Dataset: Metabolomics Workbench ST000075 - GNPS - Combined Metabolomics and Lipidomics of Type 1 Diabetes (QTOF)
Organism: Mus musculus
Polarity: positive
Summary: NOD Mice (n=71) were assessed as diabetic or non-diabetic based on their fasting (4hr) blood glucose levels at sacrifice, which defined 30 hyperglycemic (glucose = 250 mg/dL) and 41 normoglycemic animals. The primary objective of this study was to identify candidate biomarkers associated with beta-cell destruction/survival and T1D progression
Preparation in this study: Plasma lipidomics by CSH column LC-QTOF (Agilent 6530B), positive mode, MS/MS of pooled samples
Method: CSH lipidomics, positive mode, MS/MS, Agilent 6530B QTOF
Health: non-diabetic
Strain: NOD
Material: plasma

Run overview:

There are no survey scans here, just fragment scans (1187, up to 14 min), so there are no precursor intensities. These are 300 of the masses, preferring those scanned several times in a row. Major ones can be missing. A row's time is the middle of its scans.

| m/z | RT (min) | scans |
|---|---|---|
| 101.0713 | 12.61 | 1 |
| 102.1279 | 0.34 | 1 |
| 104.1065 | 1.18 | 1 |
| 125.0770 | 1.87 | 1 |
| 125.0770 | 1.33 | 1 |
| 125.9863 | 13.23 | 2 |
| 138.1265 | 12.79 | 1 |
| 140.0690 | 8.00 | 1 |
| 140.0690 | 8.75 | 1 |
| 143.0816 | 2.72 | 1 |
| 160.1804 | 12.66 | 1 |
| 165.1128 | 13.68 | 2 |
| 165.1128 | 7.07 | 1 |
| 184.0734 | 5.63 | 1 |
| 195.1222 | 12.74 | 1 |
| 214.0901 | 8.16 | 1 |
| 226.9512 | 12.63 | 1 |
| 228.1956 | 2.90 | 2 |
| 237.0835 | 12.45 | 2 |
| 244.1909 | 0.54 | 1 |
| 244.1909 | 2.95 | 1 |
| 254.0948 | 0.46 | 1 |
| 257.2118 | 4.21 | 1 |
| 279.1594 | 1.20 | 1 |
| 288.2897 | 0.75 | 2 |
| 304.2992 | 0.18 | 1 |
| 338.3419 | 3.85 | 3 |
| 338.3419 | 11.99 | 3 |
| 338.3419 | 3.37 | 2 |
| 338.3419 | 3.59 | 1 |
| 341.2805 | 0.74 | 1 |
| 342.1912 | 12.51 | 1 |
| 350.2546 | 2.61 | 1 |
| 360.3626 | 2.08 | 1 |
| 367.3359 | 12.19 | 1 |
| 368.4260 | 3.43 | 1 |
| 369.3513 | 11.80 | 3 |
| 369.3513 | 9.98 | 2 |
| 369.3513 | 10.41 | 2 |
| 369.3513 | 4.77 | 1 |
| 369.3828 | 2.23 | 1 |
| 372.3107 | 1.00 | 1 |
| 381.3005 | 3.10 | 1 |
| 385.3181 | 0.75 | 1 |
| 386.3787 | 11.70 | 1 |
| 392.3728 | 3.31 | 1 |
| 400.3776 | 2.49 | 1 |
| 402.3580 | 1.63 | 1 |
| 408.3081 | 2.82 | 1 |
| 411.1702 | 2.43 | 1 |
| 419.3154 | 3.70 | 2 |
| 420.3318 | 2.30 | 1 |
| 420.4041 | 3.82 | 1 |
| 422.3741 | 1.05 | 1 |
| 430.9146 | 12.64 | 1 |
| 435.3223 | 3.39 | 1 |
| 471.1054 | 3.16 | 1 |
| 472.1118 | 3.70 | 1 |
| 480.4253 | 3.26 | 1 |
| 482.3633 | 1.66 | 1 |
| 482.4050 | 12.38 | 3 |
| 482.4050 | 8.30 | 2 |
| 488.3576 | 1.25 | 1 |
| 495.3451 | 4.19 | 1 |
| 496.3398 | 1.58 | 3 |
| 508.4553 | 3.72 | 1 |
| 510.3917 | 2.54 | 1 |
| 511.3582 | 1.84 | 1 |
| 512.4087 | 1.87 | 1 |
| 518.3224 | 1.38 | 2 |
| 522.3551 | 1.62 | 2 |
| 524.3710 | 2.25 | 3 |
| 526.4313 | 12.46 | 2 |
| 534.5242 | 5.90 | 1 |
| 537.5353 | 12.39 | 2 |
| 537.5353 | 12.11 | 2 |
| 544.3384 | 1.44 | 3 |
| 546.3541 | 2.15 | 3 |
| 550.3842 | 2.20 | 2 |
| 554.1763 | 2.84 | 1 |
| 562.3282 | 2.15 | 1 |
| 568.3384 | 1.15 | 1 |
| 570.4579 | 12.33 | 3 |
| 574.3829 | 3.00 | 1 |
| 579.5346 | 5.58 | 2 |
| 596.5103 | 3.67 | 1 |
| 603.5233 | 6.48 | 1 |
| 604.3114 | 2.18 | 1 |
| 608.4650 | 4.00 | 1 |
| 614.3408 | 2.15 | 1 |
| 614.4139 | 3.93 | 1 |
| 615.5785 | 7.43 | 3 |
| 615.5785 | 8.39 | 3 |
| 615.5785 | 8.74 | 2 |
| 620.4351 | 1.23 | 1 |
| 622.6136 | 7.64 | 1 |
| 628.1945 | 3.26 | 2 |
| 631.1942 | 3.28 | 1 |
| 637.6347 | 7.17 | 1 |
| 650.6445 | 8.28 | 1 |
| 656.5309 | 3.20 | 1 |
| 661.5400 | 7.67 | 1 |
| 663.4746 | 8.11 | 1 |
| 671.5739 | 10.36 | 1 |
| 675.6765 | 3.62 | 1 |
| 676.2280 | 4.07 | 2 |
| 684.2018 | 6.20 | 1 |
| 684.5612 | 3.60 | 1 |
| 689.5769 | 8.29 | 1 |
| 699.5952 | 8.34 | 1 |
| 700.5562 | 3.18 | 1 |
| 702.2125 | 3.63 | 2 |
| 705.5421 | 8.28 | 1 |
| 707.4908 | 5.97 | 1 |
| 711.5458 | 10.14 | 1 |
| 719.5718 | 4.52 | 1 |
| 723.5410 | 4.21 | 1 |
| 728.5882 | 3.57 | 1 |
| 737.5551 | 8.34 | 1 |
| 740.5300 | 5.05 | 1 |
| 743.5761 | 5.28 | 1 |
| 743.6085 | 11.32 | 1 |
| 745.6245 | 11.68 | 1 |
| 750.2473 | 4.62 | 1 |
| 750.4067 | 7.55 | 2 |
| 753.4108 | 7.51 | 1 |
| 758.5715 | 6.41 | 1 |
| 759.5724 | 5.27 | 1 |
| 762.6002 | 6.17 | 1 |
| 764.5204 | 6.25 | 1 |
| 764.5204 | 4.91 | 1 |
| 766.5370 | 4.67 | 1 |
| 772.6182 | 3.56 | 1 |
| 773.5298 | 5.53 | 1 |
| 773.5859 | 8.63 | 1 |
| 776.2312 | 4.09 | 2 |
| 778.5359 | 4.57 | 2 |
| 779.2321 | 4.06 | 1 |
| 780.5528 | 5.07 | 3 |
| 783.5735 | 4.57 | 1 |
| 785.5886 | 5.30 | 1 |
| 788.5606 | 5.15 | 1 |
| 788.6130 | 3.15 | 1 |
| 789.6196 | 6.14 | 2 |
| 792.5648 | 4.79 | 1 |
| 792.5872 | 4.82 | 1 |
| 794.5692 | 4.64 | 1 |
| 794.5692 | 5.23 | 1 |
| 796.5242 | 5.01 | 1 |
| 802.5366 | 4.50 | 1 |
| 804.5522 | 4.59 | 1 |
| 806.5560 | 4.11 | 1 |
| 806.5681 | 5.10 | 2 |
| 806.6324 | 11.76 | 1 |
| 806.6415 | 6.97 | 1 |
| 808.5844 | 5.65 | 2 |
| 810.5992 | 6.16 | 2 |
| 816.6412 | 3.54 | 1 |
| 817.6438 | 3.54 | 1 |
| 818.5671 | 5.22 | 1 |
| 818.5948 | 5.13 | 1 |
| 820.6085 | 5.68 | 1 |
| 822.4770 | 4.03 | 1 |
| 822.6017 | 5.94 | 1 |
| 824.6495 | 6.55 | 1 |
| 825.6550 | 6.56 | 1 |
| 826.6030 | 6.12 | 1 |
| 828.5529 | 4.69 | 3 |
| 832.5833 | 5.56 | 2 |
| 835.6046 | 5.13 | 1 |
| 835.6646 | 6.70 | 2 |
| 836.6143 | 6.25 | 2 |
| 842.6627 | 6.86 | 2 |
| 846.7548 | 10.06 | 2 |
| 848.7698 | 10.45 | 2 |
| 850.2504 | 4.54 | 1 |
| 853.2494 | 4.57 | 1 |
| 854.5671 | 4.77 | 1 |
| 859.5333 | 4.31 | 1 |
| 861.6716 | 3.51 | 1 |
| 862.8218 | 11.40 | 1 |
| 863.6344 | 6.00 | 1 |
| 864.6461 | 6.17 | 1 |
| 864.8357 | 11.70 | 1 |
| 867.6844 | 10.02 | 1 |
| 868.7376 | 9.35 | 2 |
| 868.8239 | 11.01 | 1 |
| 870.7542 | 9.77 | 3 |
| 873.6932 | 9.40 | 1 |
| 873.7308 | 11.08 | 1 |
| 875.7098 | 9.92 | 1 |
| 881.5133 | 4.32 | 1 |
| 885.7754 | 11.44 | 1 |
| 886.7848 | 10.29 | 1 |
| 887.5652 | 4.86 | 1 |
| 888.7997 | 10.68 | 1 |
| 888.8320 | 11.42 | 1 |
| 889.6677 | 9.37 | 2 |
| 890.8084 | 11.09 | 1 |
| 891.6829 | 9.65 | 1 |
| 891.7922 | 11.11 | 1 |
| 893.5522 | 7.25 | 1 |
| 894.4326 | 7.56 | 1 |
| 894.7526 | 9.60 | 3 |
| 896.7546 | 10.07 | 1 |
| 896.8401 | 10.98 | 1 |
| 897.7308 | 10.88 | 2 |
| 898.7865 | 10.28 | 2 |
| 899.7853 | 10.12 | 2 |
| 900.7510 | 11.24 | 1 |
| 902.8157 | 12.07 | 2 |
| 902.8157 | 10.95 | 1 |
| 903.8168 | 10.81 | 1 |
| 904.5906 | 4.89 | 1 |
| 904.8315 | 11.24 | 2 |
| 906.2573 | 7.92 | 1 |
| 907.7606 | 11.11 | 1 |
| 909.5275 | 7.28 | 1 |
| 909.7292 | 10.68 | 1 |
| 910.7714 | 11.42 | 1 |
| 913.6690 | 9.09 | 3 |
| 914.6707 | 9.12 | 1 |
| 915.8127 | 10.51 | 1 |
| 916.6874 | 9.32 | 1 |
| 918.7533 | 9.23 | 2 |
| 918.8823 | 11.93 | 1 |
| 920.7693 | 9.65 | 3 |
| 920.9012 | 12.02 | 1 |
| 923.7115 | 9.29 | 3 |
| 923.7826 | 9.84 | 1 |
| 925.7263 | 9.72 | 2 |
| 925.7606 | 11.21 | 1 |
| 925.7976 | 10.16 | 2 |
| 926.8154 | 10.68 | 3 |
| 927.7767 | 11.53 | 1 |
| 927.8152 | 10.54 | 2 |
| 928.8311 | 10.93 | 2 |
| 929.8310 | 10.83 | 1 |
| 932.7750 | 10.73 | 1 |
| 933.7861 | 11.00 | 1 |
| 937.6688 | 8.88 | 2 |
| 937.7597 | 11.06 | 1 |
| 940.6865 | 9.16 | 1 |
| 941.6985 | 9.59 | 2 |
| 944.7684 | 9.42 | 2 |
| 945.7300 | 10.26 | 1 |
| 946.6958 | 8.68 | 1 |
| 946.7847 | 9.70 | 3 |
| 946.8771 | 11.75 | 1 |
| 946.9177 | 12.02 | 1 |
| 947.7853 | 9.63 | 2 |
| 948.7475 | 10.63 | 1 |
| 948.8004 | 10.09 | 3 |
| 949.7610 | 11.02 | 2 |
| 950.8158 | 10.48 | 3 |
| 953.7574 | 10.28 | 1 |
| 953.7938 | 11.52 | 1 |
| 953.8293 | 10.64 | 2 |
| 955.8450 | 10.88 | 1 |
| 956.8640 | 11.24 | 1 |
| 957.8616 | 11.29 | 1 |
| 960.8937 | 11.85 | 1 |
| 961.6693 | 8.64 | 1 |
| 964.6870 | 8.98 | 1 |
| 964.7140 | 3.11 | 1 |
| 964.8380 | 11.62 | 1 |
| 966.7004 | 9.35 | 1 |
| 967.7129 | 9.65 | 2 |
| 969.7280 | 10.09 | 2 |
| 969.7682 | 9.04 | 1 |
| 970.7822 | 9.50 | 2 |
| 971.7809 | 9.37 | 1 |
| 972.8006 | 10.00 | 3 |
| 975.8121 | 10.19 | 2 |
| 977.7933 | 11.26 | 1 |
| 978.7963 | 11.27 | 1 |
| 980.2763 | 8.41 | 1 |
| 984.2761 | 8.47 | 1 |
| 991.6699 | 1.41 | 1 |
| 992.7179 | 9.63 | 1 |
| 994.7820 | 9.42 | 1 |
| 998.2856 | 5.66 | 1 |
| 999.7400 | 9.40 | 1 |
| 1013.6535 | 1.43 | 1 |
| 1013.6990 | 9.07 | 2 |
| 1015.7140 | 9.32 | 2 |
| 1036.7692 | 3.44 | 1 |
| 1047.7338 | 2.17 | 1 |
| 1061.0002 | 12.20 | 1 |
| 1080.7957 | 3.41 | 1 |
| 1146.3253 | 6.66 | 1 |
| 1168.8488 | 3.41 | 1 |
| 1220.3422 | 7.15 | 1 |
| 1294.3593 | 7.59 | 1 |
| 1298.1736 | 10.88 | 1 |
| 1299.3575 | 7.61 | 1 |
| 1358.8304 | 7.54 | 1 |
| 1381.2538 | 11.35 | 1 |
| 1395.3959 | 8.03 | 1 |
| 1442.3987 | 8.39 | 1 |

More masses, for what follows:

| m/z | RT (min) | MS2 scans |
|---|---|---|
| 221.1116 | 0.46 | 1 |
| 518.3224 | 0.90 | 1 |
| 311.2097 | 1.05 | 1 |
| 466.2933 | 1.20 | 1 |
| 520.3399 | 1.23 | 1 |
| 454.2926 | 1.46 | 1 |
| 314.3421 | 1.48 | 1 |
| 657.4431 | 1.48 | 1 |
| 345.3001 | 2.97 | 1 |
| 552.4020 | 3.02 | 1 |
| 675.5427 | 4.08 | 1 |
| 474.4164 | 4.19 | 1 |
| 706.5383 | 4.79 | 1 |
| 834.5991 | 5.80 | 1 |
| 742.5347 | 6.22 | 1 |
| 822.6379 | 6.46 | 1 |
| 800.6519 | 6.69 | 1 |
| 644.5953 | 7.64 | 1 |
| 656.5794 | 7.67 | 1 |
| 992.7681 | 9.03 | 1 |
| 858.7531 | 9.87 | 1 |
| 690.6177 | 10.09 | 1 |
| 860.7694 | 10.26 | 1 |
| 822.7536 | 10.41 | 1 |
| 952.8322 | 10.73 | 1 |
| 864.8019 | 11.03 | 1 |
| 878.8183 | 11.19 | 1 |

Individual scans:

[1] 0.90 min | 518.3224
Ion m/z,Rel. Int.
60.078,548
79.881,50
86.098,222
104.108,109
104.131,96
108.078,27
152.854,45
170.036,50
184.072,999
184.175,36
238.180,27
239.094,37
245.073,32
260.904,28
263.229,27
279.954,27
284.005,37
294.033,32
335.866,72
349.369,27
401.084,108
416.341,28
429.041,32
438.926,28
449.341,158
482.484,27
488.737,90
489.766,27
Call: [M+H]+ of LPC 18:3, C26H48NO7P (rule-based lipid annotation). Double-bond position and branching are not determined.

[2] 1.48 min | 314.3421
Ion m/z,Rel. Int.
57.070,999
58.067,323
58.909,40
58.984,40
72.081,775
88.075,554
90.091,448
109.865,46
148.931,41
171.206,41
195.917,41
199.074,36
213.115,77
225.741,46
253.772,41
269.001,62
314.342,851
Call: [M]+ of C20H44NO; probably hexadecyl-(2-hydroxyethyl)-dimethylazanium, CCCCCCCCCCCCCCCC[N+](C)(C)CCO or a near isomer. Estimated probability 0.70. Class: Organonitrogen compounds.
Peak assignments: 57.070: C4H9+; 72.081: C4H10N+; 88.075: C4H10NO+; 90.091: C4H12NO+; 314.342: C20H44NO+ (precursor)

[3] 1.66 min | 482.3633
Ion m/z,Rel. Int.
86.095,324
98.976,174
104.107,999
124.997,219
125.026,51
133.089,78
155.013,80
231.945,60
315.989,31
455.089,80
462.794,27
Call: Tentatively the lipid LPC O-16:0 (C24H52NO6P, [M+H]+). A better scan would help confirm this. Estimated probability 0.60.
Peak assignments: 104.107: C5H14NO+

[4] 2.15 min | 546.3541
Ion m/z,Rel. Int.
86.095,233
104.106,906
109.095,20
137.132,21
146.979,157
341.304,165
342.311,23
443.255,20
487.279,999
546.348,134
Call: [M+Na]+ of LPC 18:0, C26H54NO7P; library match, given at the level the spectrum supports.
Peak assignments: 104.106: C5H14NO+; 341.304: C21H41O3+; 487.279: C23H45NaO7P+ loss of C3H9N; 546.348: C26H54NNaO7P+ (precursor)

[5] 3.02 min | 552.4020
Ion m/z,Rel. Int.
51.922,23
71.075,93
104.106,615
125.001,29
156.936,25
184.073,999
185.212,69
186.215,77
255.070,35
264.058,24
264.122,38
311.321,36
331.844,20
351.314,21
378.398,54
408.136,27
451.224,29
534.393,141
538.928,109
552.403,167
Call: LPC 20:0, C28H58NO7P, [M+H]+; lysophosphatidylcholine by its class-specific fragments.
Peak assignments: 184.073: C5H15NO4P+; 534.393: C28H57NO6P+ loss of H2O; 552.403: C28H59NO7P+ (precursor)

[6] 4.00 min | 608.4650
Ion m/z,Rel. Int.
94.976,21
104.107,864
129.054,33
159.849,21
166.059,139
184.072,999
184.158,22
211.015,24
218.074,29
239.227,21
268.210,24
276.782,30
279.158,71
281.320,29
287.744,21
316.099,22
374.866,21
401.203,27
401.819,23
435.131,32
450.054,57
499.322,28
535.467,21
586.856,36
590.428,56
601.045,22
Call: lysophosphatidylcholine; LPC 24:0; C32H66NO7P; [M+H]+.
Peak assignments: 104.107: C5H14NO+; 184.072: C5H15NO4P+; 279.158: C16H23O4+

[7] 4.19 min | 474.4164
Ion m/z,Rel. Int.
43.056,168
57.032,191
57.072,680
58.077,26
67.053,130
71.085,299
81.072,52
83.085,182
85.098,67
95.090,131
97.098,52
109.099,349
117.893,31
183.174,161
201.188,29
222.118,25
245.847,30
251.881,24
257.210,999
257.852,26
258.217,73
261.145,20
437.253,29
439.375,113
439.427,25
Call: Lipid: DG 12:0_12:0 (C27H52O5, [M+NH4]+).
Peak assignments: 71.085: C5H11+; 83.085: C6H11+; 183.174: C12H23O+; 257.210: C15H29O3+

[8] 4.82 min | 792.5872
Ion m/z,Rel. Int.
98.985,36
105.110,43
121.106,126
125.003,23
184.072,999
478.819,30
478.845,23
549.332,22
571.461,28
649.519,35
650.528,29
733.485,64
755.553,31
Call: Lipid: PC O-38:6 (C46H82NO7P, [M+H]+).
Peak assignments: 184.072: C5H15NO4P+

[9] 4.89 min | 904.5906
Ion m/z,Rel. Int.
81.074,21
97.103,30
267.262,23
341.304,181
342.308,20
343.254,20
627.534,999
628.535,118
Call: Level 3: PI 38:4 | C47H83O13P | [M+NH4]+.
Peak assignments: 341.304: C21H41O3+; 627.534: C41H71O4+

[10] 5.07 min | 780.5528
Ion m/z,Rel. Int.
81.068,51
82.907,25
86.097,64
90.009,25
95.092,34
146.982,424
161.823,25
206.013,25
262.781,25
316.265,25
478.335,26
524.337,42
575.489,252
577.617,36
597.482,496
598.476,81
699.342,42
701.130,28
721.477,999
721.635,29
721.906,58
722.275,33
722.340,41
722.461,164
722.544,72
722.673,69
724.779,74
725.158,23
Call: Probably PC 34:2, C42H80NO8P, as [M+Na]+. Estimated probability 0.89.
Peak assignments: 86.097: C5H12N+; 146.982: C2H5NaO4P+; 721.477: C39H71NaO8P+ loss of C3H9N

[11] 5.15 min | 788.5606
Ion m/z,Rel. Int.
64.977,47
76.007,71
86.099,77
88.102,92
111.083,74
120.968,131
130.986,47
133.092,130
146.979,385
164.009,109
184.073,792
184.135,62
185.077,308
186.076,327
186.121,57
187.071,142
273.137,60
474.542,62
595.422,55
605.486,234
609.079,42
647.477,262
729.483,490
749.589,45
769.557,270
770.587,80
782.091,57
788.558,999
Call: Tentatively the lipid PC O-38:8 (C46H78NO7P, [M+H]+). Estimated probability 0.58.
Peak assignments: 120.968: C2H2O4P+; 184.073: C5H15NO4P+; 186.076: C8H12NO4+; 647.477: C39H68O5P+; 729.483: C43H70O7P+ loss of C3H9N; 788.558: C46H79NO7P+ (precursor)

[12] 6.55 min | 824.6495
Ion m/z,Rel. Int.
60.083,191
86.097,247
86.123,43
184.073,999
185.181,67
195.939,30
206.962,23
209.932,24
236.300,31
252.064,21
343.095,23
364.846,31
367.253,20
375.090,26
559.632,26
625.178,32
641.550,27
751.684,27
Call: [M+H]+ of PC O-40:4, C48H90NO7P (rule-based lipid annotation).
Peak assignments: 184.073: C5H15NO4P+

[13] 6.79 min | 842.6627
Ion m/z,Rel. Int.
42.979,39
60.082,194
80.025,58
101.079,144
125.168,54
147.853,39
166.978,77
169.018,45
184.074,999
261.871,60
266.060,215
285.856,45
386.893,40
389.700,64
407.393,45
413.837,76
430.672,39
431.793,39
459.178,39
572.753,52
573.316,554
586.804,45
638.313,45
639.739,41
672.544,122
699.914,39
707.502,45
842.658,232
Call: Fragments are those of a phosphatidylcholine. Mass fits PC 40:2, C48H92NO8P, as [M+H]+. Sum composition; the individual chains are not resolved.

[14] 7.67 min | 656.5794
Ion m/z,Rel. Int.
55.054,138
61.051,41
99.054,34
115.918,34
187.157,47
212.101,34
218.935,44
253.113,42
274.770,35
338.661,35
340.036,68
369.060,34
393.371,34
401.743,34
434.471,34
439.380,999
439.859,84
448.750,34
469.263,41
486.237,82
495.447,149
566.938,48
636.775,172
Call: Level 3: TG 36:0 | C39H74O6 | [M+NH4]+.
Peak assignments: 55.054: C4H7+

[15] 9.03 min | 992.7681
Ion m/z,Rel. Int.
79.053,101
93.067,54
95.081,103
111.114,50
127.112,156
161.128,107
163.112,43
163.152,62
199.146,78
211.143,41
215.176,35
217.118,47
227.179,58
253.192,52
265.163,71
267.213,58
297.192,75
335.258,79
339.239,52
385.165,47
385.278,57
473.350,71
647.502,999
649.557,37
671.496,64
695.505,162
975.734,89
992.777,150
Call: triacylglycerol; TG 62:14; C65H98O6; [M+NH4]+.
Peak assignments: 79.053: C6H7+; 127.112: C8H15O+; 163.112: C11H15O+; 227.179: C17H23+; 265.163: C12H25O6+; 335.258: C21H35O3+; 385.165: C22H25O6+; 647.502: C43H67O4+; 695.505: C47H67O4+; 992.777: C65H102NO6+ (precursor)

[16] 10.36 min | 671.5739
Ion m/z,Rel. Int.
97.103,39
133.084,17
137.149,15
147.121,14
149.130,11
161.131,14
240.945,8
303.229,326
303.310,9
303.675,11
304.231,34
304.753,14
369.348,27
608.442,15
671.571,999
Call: Probably CE 18:2, C45H76O2, as [M+Na]+. Another ion of the same compound would help confirm this. Estimated probability 0.88.
Peak assignments: 303.229: C18H32NaO2+; 671.571: C45H76NaO2+ (precursor)

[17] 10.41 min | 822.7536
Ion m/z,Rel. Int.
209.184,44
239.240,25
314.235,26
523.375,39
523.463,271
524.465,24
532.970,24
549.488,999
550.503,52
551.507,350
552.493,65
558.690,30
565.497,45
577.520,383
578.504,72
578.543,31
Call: [M+NH4]+ of TG 48:1, C51H96O6 (rule-based lipid annotation).
Peak assignments: 549.488: C35H65O4+; 577.520: C37H69O4+

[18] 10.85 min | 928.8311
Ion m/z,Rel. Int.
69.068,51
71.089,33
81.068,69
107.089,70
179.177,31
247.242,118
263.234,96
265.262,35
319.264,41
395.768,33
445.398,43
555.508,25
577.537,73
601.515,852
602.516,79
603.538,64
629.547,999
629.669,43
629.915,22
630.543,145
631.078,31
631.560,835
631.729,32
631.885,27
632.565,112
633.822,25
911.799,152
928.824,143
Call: Lipid: TG 56:4 (C59H106O6, [M+NH4]+).
Peak assignments: 247.242: C18H31+; 319.264: C21H35O2+; 629.547: C41H73O4+; 630.543: C40H72NO4+; 928.824: C59H110NO6+ (precursor)

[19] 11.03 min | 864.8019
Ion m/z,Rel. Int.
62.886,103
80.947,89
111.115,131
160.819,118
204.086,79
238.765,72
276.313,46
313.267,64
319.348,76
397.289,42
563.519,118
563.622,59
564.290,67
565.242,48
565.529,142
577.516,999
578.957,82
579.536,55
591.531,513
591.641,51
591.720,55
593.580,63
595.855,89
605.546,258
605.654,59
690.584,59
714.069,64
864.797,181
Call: [M+NH4]+ of TG 51:1, C54H102O6 (rule-based lipid annotation). Sum composition; the individual chains are not resolved.
Peak assignments: 204.086: C8H14NO5+; 577.516: C37H69O4+; 579.536: C37H71O4+; 591.641: C41H83O+; 864.797: C54H106NO6+ (precursor)

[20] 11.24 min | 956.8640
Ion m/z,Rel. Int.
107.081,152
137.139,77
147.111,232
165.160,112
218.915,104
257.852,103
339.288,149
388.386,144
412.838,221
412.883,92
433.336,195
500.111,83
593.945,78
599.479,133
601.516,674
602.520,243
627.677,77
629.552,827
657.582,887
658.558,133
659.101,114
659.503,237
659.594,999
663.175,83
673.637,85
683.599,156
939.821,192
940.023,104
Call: Lipid: TG 58:4 (C61H110O6, [M+NH4]+).
Peak assignments: 339.288: C21H39O3+; 601.516: C39H69O4+; 627.677: C45H87+; 629.552: C41H73O4+; 657.582: C43H77O4+; 659.594: C43H79O4+; 683.599: C45H79O4+

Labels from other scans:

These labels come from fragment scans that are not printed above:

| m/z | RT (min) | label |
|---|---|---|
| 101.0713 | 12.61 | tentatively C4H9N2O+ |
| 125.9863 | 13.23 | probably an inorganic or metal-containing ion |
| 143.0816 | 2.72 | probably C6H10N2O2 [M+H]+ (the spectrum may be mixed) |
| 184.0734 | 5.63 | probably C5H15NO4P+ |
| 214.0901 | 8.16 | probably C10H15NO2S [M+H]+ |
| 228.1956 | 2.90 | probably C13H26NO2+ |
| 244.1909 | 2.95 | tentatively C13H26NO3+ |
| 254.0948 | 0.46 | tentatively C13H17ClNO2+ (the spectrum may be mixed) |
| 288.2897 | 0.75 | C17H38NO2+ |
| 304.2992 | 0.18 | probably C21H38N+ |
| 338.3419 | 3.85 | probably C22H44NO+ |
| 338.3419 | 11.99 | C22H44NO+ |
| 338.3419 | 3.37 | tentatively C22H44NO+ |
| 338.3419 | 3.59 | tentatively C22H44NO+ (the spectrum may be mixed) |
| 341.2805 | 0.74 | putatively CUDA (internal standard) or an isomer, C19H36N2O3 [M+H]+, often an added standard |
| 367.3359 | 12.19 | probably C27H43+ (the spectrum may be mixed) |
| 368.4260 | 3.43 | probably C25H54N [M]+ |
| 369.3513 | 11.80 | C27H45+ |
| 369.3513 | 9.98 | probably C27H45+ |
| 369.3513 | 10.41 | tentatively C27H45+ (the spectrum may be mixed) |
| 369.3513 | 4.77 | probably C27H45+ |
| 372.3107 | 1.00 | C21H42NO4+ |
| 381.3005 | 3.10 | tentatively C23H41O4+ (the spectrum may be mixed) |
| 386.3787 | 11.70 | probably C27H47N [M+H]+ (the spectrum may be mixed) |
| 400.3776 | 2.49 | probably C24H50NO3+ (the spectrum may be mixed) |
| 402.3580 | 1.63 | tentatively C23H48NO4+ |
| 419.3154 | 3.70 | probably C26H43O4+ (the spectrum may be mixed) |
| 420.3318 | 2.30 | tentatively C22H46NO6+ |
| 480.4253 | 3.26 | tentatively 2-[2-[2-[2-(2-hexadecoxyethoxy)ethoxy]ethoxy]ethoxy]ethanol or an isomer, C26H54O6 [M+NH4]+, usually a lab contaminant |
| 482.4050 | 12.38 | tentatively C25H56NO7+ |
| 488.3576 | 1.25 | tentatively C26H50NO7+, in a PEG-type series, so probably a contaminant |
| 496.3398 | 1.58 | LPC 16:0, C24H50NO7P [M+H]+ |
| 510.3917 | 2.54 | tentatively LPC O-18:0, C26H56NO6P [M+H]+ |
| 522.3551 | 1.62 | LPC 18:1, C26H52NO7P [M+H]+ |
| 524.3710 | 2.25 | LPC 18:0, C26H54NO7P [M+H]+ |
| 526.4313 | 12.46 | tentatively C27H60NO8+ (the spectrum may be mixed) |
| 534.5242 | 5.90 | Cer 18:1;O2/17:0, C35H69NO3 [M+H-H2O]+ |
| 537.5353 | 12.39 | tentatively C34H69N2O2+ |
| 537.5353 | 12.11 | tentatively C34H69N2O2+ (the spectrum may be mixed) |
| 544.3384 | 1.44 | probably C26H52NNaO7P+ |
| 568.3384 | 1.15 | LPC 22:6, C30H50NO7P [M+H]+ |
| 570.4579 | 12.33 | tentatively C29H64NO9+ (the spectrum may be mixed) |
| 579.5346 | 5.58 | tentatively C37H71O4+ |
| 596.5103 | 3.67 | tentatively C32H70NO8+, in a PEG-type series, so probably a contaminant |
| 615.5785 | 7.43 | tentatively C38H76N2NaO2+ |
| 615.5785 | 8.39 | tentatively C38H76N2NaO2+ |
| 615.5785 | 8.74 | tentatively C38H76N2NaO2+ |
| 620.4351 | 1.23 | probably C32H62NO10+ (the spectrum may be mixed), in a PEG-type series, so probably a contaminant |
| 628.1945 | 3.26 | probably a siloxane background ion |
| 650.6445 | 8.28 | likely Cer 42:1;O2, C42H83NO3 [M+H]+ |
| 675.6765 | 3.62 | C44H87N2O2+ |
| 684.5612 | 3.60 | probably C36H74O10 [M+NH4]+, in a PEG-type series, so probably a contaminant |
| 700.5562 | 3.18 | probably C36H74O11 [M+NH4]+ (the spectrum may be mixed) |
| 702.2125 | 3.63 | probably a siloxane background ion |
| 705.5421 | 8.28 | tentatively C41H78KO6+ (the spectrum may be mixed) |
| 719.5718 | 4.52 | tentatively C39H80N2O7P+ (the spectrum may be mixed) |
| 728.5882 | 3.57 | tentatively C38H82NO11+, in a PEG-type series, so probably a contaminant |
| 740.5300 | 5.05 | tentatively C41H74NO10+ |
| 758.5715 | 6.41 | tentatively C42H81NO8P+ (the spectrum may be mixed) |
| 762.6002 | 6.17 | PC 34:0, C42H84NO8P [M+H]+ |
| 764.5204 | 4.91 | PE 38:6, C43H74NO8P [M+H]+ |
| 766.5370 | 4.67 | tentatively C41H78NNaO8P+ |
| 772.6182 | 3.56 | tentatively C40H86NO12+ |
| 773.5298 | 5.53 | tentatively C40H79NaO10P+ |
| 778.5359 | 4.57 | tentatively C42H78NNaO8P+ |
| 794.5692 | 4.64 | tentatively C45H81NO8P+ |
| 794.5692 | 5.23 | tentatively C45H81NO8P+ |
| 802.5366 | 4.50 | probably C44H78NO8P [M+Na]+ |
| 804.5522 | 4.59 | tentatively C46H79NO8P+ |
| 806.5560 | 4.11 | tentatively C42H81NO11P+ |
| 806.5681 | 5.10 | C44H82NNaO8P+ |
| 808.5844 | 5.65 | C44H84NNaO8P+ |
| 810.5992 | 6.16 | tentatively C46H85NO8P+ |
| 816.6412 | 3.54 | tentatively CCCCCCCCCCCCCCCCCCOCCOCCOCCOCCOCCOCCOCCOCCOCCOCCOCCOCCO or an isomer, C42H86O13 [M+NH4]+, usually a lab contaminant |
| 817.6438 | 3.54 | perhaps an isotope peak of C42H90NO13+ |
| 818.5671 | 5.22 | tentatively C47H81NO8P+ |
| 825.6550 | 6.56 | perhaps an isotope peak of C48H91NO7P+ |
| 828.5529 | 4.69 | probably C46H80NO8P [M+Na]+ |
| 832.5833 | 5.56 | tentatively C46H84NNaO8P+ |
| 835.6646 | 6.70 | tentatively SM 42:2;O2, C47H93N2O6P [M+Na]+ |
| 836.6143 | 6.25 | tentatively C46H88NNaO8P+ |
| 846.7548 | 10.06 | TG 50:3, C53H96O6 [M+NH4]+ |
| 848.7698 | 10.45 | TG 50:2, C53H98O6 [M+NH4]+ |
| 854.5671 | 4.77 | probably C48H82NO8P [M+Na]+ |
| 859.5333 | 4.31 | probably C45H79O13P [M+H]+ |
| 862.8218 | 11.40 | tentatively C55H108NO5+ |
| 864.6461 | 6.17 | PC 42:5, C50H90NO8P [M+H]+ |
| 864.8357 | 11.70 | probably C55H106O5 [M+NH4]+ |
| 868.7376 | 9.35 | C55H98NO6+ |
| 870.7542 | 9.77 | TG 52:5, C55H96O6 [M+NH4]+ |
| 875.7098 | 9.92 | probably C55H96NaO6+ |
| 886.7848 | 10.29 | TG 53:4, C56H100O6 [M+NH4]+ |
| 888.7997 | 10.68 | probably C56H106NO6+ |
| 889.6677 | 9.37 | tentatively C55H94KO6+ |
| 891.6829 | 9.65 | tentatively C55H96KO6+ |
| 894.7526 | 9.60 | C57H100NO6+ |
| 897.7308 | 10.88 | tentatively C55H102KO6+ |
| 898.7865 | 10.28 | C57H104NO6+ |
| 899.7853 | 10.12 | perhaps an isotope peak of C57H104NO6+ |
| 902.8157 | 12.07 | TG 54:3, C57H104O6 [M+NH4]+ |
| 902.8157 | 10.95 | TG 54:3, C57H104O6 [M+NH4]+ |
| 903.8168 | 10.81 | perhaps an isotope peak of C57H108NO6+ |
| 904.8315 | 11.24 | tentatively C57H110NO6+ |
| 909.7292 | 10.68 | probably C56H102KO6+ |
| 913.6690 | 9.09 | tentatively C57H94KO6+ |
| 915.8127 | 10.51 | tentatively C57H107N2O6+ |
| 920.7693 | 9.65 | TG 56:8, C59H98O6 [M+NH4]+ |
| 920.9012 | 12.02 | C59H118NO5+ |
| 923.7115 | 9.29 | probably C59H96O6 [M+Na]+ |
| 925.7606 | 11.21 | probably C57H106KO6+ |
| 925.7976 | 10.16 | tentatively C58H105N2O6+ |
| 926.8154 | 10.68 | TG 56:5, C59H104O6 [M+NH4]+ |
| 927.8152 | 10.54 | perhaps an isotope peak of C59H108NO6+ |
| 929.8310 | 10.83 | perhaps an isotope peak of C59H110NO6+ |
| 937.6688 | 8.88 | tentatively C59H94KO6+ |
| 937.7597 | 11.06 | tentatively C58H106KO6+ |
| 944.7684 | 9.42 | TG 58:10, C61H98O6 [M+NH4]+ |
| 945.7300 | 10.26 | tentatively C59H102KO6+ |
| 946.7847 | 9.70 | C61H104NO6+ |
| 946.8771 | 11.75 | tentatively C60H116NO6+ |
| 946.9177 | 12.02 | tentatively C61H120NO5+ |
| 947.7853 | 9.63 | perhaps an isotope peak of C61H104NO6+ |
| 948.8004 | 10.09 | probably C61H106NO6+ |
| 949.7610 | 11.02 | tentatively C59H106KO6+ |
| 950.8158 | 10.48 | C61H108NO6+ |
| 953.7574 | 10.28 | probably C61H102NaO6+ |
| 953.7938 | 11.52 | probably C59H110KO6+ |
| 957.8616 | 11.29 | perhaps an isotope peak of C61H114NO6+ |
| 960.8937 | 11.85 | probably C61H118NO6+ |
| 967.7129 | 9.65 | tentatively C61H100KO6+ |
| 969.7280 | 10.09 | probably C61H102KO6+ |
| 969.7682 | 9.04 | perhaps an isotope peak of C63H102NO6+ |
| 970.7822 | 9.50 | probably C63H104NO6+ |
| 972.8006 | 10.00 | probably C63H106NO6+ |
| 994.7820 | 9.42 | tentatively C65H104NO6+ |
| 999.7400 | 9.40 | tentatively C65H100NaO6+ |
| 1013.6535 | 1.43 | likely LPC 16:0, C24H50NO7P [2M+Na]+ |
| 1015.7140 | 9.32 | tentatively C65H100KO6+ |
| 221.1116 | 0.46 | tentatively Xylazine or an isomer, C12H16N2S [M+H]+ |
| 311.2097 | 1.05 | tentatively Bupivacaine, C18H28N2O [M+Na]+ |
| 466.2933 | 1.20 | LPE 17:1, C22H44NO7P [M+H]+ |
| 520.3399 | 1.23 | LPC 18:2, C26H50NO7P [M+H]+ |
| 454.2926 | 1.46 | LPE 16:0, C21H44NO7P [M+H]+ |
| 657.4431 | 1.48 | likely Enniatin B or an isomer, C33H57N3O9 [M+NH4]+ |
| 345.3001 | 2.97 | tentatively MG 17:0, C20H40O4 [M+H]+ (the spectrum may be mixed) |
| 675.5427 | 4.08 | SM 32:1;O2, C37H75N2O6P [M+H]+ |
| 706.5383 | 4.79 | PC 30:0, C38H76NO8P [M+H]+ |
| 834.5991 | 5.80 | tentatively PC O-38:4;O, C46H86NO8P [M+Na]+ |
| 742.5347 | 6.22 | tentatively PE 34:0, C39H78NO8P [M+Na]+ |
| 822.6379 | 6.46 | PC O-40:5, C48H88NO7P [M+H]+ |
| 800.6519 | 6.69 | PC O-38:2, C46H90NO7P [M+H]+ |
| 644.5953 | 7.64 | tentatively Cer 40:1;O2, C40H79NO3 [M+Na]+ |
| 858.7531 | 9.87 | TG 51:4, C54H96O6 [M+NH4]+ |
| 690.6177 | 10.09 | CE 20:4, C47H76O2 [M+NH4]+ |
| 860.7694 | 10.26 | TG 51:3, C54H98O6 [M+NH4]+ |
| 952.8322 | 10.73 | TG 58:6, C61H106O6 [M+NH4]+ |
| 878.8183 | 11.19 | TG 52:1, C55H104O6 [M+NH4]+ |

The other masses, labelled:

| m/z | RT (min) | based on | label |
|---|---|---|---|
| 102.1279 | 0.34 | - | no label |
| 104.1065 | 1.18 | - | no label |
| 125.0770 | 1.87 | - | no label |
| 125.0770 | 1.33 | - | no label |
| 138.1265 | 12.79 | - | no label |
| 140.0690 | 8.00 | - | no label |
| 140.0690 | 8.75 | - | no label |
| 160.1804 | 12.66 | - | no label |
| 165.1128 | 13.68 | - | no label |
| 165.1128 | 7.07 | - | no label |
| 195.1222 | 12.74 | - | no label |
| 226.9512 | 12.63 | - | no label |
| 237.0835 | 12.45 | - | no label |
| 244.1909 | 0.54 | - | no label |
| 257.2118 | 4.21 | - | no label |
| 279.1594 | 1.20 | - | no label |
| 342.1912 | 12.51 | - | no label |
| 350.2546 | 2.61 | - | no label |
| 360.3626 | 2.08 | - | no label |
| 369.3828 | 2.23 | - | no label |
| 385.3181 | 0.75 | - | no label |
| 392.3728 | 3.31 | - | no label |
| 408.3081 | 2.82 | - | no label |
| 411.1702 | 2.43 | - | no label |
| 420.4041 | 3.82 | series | likely a PEG-type polymer or detergent, in a series 44.026 Da apart in neutral mass |
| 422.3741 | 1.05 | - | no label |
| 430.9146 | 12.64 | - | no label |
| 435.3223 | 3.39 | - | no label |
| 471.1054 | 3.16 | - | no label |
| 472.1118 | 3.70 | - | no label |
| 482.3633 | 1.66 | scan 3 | tentatively LPC O-16:0, C24H52NO6P [M+H]+ |
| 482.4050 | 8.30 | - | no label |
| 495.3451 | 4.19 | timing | probably [M+K]+ of the molecule that gives 474.4164 (DG 12:0_12:0) |
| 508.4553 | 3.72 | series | likely a PEG-type polymer or detergent, in a series 44.026 Da apart in neutral mass |
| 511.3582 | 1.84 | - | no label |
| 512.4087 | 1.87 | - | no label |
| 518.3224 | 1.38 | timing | probably [M+Na]+ of the molecule that gives 1013.6535 (likely LPC 16:0) |
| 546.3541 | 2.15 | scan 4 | putatively LPC 18:0, C26H54NO7P [M+Na]+ |
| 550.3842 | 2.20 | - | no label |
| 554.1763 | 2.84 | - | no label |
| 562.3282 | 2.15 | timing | probably [M+K]+ of the molecule that gives 546.3541 (putatively LPC 18:0) |
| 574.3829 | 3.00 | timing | probably [M+Na]+ of the molecule that gives 552.4020 (LPC 20:0) |
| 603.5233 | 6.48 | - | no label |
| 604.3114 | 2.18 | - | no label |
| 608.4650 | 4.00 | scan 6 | LPC 24:0, C32H66NO7P [M+H]+ |
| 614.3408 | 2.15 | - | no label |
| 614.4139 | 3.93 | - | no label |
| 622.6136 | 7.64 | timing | probably [M+H]+ of the molecule that gives 644.5953 (tentatively Cer 40:1;O2) |
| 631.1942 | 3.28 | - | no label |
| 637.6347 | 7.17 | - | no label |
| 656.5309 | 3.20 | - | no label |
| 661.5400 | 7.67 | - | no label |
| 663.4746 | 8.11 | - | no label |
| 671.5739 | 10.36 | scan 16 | likely CE 18:2, C45H76O2 [M+Na]+ |
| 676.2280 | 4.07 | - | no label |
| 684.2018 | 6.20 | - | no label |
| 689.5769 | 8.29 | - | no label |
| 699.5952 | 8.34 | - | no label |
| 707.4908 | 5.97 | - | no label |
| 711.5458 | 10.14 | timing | probably [M+K]+ of the molecule that gives 690.6177 (CE 20:4) |
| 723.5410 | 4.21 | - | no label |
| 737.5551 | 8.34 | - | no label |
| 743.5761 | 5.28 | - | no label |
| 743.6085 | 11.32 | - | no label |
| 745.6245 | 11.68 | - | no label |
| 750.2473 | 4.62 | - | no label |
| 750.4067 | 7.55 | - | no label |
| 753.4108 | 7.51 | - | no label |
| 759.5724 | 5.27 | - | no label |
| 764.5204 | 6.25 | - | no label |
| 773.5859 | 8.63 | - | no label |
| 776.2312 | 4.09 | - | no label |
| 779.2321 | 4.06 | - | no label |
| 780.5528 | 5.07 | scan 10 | likely PC 34:2, C42H80NO8P [M+Na]+ |
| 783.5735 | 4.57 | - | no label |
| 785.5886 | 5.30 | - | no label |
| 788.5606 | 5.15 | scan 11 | tentatively PC O-38:8, C46H78NO7P [M+H]+ |
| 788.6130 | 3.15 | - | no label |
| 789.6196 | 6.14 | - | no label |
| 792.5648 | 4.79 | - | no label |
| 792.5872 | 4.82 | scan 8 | PC O-38:6, C46H82NO7P [M+H]+ |
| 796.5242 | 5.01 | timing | probably [M+K]+ of the molecule that gives 780.5528 (likely PC 34:2) |
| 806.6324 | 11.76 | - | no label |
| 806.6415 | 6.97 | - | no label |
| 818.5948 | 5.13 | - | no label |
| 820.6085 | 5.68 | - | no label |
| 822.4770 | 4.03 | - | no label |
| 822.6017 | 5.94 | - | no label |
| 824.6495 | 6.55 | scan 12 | PC O-40:4, C48H90NO7P [M+H]+ |
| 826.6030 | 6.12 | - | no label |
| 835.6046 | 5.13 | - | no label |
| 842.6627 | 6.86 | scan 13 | PC 40:2, C48H92NO8P [M+H]+ |
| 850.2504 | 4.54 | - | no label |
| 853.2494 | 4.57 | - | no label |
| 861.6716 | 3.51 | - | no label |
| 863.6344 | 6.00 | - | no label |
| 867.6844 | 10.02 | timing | probably [M+K]+ of the molecule that gives 846.7548 (TG 50:3) |
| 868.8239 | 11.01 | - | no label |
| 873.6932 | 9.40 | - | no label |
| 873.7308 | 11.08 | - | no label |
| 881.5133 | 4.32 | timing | probably [M+Na]+ of the molecule that gives 859.5333 (C45H79O13P) |
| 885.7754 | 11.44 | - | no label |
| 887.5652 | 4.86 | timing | probably [M+H]+ of the molecule that gives 904.5906 (PI 38:4) |
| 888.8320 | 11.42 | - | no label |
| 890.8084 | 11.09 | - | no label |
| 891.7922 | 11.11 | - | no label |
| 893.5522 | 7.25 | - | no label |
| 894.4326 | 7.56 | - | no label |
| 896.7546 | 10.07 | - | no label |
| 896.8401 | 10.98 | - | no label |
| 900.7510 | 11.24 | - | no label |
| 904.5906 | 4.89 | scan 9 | PI 38:4, C47H83O13P [M+NH4]+ |
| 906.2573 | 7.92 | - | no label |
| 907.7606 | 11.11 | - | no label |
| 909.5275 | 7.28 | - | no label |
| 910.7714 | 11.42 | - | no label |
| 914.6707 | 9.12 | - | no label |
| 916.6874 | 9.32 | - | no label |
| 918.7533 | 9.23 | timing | probably [M+NH4]+ of the molecule that gives 923.7115 (C59H96O6) |
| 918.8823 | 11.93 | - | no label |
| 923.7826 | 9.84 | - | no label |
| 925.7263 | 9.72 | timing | probably [M+Na]+ of the molecule that gives 920.7693 (TG 56:8) |
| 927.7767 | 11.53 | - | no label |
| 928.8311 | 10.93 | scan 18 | TG 56:4, C59H106O6 [M+NH4]+ |
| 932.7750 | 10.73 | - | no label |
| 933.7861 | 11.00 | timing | probably [M+Na]+ of the molecule that gives 928.8311 (TG 56:4) |
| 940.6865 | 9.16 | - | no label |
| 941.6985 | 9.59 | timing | probably [M+K]+ of the molecule that gives 920.7693 (TG 56:8) |
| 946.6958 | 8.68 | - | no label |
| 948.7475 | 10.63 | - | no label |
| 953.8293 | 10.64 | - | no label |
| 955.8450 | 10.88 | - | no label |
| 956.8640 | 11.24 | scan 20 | TG 58:4, C61H110O6 [M+NH4]+ |
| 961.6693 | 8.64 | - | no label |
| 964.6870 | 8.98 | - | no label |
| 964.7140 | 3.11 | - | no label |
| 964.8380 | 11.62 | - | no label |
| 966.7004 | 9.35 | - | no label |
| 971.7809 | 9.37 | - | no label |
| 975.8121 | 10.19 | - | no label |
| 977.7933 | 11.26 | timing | probably [M+K]+ of the molecule that gives 956.8640 (TG 58:4) |
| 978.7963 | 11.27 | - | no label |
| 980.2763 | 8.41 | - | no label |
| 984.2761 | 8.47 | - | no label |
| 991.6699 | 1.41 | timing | probably [2M+H]+ of the molecule that gives 1013.6535 (likely LPC 16:0) |
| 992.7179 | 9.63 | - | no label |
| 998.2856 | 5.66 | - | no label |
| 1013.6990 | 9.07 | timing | probably [M+K]+ of the molecule that gives 992.7681 (TG 62:14) |
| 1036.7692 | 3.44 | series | likely a PEG-type polymer or detergent, in a series 44.026 Da apart in neutral mass |
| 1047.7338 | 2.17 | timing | probably [2M+H]+ of the molecule that gives 546.3541 (putatively LPC 18:0) |
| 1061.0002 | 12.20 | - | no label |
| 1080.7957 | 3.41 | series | likely a PEG-type polymer or detergent, in a series 44.026 Da apart in neutral mass |
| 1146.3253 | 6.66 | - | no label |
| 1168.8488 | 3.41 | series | likely a PEG-type polymer or detergent, in a series 44.026 Da apart in neutral mass |
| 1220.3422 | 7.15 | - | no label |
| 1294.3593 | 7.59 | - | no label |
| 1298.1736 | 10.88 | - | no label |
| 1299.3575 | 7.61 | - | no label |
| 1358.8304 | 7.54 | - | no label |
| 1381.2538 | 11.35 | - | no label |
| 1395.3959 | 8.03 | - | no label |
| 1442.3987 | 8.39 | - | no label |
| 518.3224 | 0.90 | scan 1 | LPC 18:3, C26H48NO7P [M+H]+ |
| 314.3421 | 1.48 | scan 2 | likely hexadecyl-(2-hydroxyethyl)-dimethylazanium or an isomer, C20H44NO [M]+, usually a lab contaminant |
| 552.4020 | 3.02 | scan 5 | LPC 20:0, C28H58NO7P [M+H]+ |
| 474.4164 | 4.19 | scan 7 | DG 12:0_12:0, C27H52O5 [M+NH4]+ |
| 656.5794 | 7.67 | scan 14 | TG 36:0, C39H74O6 [M+NH4]+ |
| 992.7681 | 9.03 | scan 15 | TG 62:14, C65H98O6 [M+NH4]+ |
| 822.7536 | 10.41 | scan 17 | TG 48:1, C51H96O6 [M+NH4]+ |
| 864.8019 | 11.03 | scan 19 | TG 51:1, C54H102O6 [M+NH4]+ |

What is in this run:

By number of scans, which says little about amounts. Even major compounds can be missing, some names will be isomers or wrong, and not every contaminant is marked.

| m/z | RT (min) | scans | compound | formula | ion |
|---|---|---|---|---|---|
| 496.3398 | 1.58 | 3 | LPC 16:0 | C24H50NO7P | [M+H]+ |
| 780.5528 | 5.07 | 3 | likely PC 34:2 | C42H80NO8P | [M+Na]+ |
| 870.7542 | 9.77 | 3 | TG 52:5 | C55H96O6 | [M+NH4]+ |
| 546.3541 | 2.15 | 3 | putatively LPC 18:0 | C26H54NO7P | [M+Na]+ |
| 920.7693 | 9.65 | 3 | TG 56:8 | C59H98O6 | [M+NH4]+ |
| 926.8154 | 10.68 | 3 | TG 56:5 | C59H104O6 | [M+NH4]+ |
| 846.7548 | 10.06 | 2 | TG 50:3 | C53H96O6 | [M+NH4]+ |
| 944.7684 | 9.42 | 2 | TG 58:10 | C61H98O6 | [M+NH4]+ |
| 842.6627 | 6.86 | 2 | PC 40:2 | C48H92NO8P | [M+H]+ |
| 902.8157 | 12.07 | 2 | TG 54:3 | C57H104O6 | [M+NH4]+ |
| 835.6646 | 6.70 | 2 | tentatively SM 42:2;O2 | C47H93N2O6P | [M+Na]+ |
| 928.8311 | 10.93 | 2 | TG 56:4 | C59H106O6 | [M+NH4]+ |
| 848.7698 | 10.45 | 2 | TG 50:2 | C53H98O6 | [M+NH4]+ |
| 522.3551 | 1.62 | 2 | LPC 18:1 | C26H52NO7P | [M+H]+ |
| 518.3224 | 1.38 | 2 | likely LPC 16:0 | C24H50NO7P | probably [M+Na]+ |
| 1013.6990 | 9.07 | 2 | TG 62:14 | C65H98O6 | probably [M+K]+ |
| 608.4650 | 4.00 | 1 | LPC 24:0 | C32H66NO7P | [M+H]+ |
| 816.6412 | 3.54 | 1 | tentatively CCCCCCCCCCCCCCCCCCOCCOCCOCCOCCOCCOCCOCCOCCOCCOCCOCCOCCO or an isomer, usually a lab contaminant | C42H86O13 | [M+NH4]+ |
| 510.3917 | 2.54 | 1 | tentatively LPC O-18:0 | C26H56NO6P | [M+H]+ |
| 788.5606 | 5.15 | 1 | tentatively PC O-38:8 | C46H78NO7P | [M+H]+ |
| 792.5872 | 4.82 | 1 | PC O-38:6 | C46H82NO7P | [M+H]+ |
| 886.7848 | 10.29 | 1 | TG 53:4 | C56H100O6 | [M+NH4]+ |
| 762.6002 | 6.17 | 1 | PC 34:0 | C42H84NO8P | [M+H]+ |
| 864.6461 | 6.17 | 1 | PC 42:5 | C50H90NO8P | [M+H]+ |
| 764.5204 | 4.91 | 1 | PE 38:6 | C43H74NO8P | [M+H]+ |
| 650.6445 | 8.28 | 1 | likely Cer 42:1;O2 | C42H83NO3 | [M+H]+ |
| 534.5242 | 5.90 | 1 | Cer 18:1;O2/17:0 | C35H69NO3 | [M+H-H2O]+ |
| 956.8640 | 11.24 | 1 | TG 58:4 | C61H110O6 | [M+NH4]+ |
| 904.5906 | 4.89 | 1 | PI 38:4 | C47H83O13P | [M+NH4]+ |
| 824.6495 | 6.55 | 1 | PC O-40:4 | C48H90NO7P | [M+H]+ |
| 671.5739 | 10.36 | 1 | likely CE 18:2 | C45H76O2 | [M+Na]+ |
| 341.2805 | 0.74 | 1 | putatively CUDA (internal standard) or an isomer, often an added standard | C19H36N2O3 | [M+H]+ |
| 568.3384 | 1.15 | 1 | LPC 22:6 | C30H50NO7P | [M+H]+ |
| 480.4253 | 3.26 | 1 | tentatively 2-[2-[2-[2-(2-hexadecoxyethoxy)ethoxy]ethoxy]ethoxy]ethanol or an isomer, usually a lab contaminant | C26H54O6 | [M+NH4]+ |
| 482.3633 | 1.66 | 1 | tentatively LPC O-16:0 | C24H52NO6P | [M+H]+ |
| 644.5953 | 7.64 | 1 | tentatively Cer 40:1;O2 | C40H79NO3 | [M+Na]+ |
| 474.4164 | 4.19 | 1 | DG 12:0_12:0 | C27H52O5 | [M+NH4]+ |
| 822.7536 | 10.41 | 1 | TG 48:1 | C51H96O6 | [M+NH4]+ |
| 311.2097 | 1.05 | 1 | tentatively Bupivacaine | C18H28N2O | [M+Na]+ |
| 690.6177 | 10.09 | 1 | CE 20:4 | C47H76O2 | [M+NH4]+ |
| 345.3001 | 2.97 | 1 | tentatively MG 17:0 (the spectrum may be mixed) | C20H40O4 | [M+H]+ |
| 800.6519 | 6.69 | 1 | PC O-38:2 | C46H90NO7P | [M+H]+ |
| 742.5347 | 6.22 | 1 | tentatively PE 34:0 | C39H78NO8P | [M+Na]+ |
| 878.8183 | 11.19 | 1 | TG 52:1 | C55H104O6 | [M+NH4]+ |
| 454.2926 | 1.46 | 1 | LPE 16:0 | C21H44NO7P | [M+H]+ |
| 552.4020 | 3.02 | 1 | LPC 20:0 | C28H58NO7P | [M+H]+ |
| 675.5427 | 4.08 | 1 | SM 32:1;O2 | C37H75N2O6P | [M+H]+ |
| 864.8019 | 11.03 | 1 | TG 51:1 | C54H102O6 | [M+NH4]+ |
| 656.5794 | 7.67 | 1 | TG 36:0 | C39H74O6 | [M+NH4]+ |
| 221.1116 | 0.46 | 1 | tentatively Xylazine or an isomer | C12H16N2S | [M+H]+ |
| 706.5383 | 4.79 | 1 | PC 30:0 | C38H76NO8P | [M+H]+ |
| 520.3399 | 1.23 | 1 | LPC 18:2 | C26H50NO7P | [M+H]+ |
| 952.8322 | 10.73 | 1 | TG 58:6 | C61H106O6 | [M+NH4]+ |
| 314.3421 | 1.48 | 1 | likely hexadecyl-(2-hydroxyethyl)-dimethylazanium or an isomer, usually a lab contaminant | C20H44NO | [M]+ |
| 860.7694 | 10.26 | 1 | TG 51:3 | C54H98O6 | [M+NH4]+ |
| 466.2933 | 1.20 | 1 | LPE 17:1 | C22H44NO7P | [M+H]+ |
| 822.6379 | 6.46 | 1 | PC O-40:5 | C48H88NO7P | [M+H]+ |
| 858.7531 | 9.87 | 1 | TG 51:4 | C54H96O6 | [M+NH4]+ |
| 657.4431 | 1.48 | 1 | likely Enniatin B or an isomer | C33H57N3O9 | [M+NH4]+ |
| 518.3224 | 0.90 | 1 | LPC 18:3 | C26H48NO7P | [M+H]+ |
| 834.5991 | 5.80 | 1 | tentatively PC O-38:4;O | C46H86NO8P | [M+Na]+ |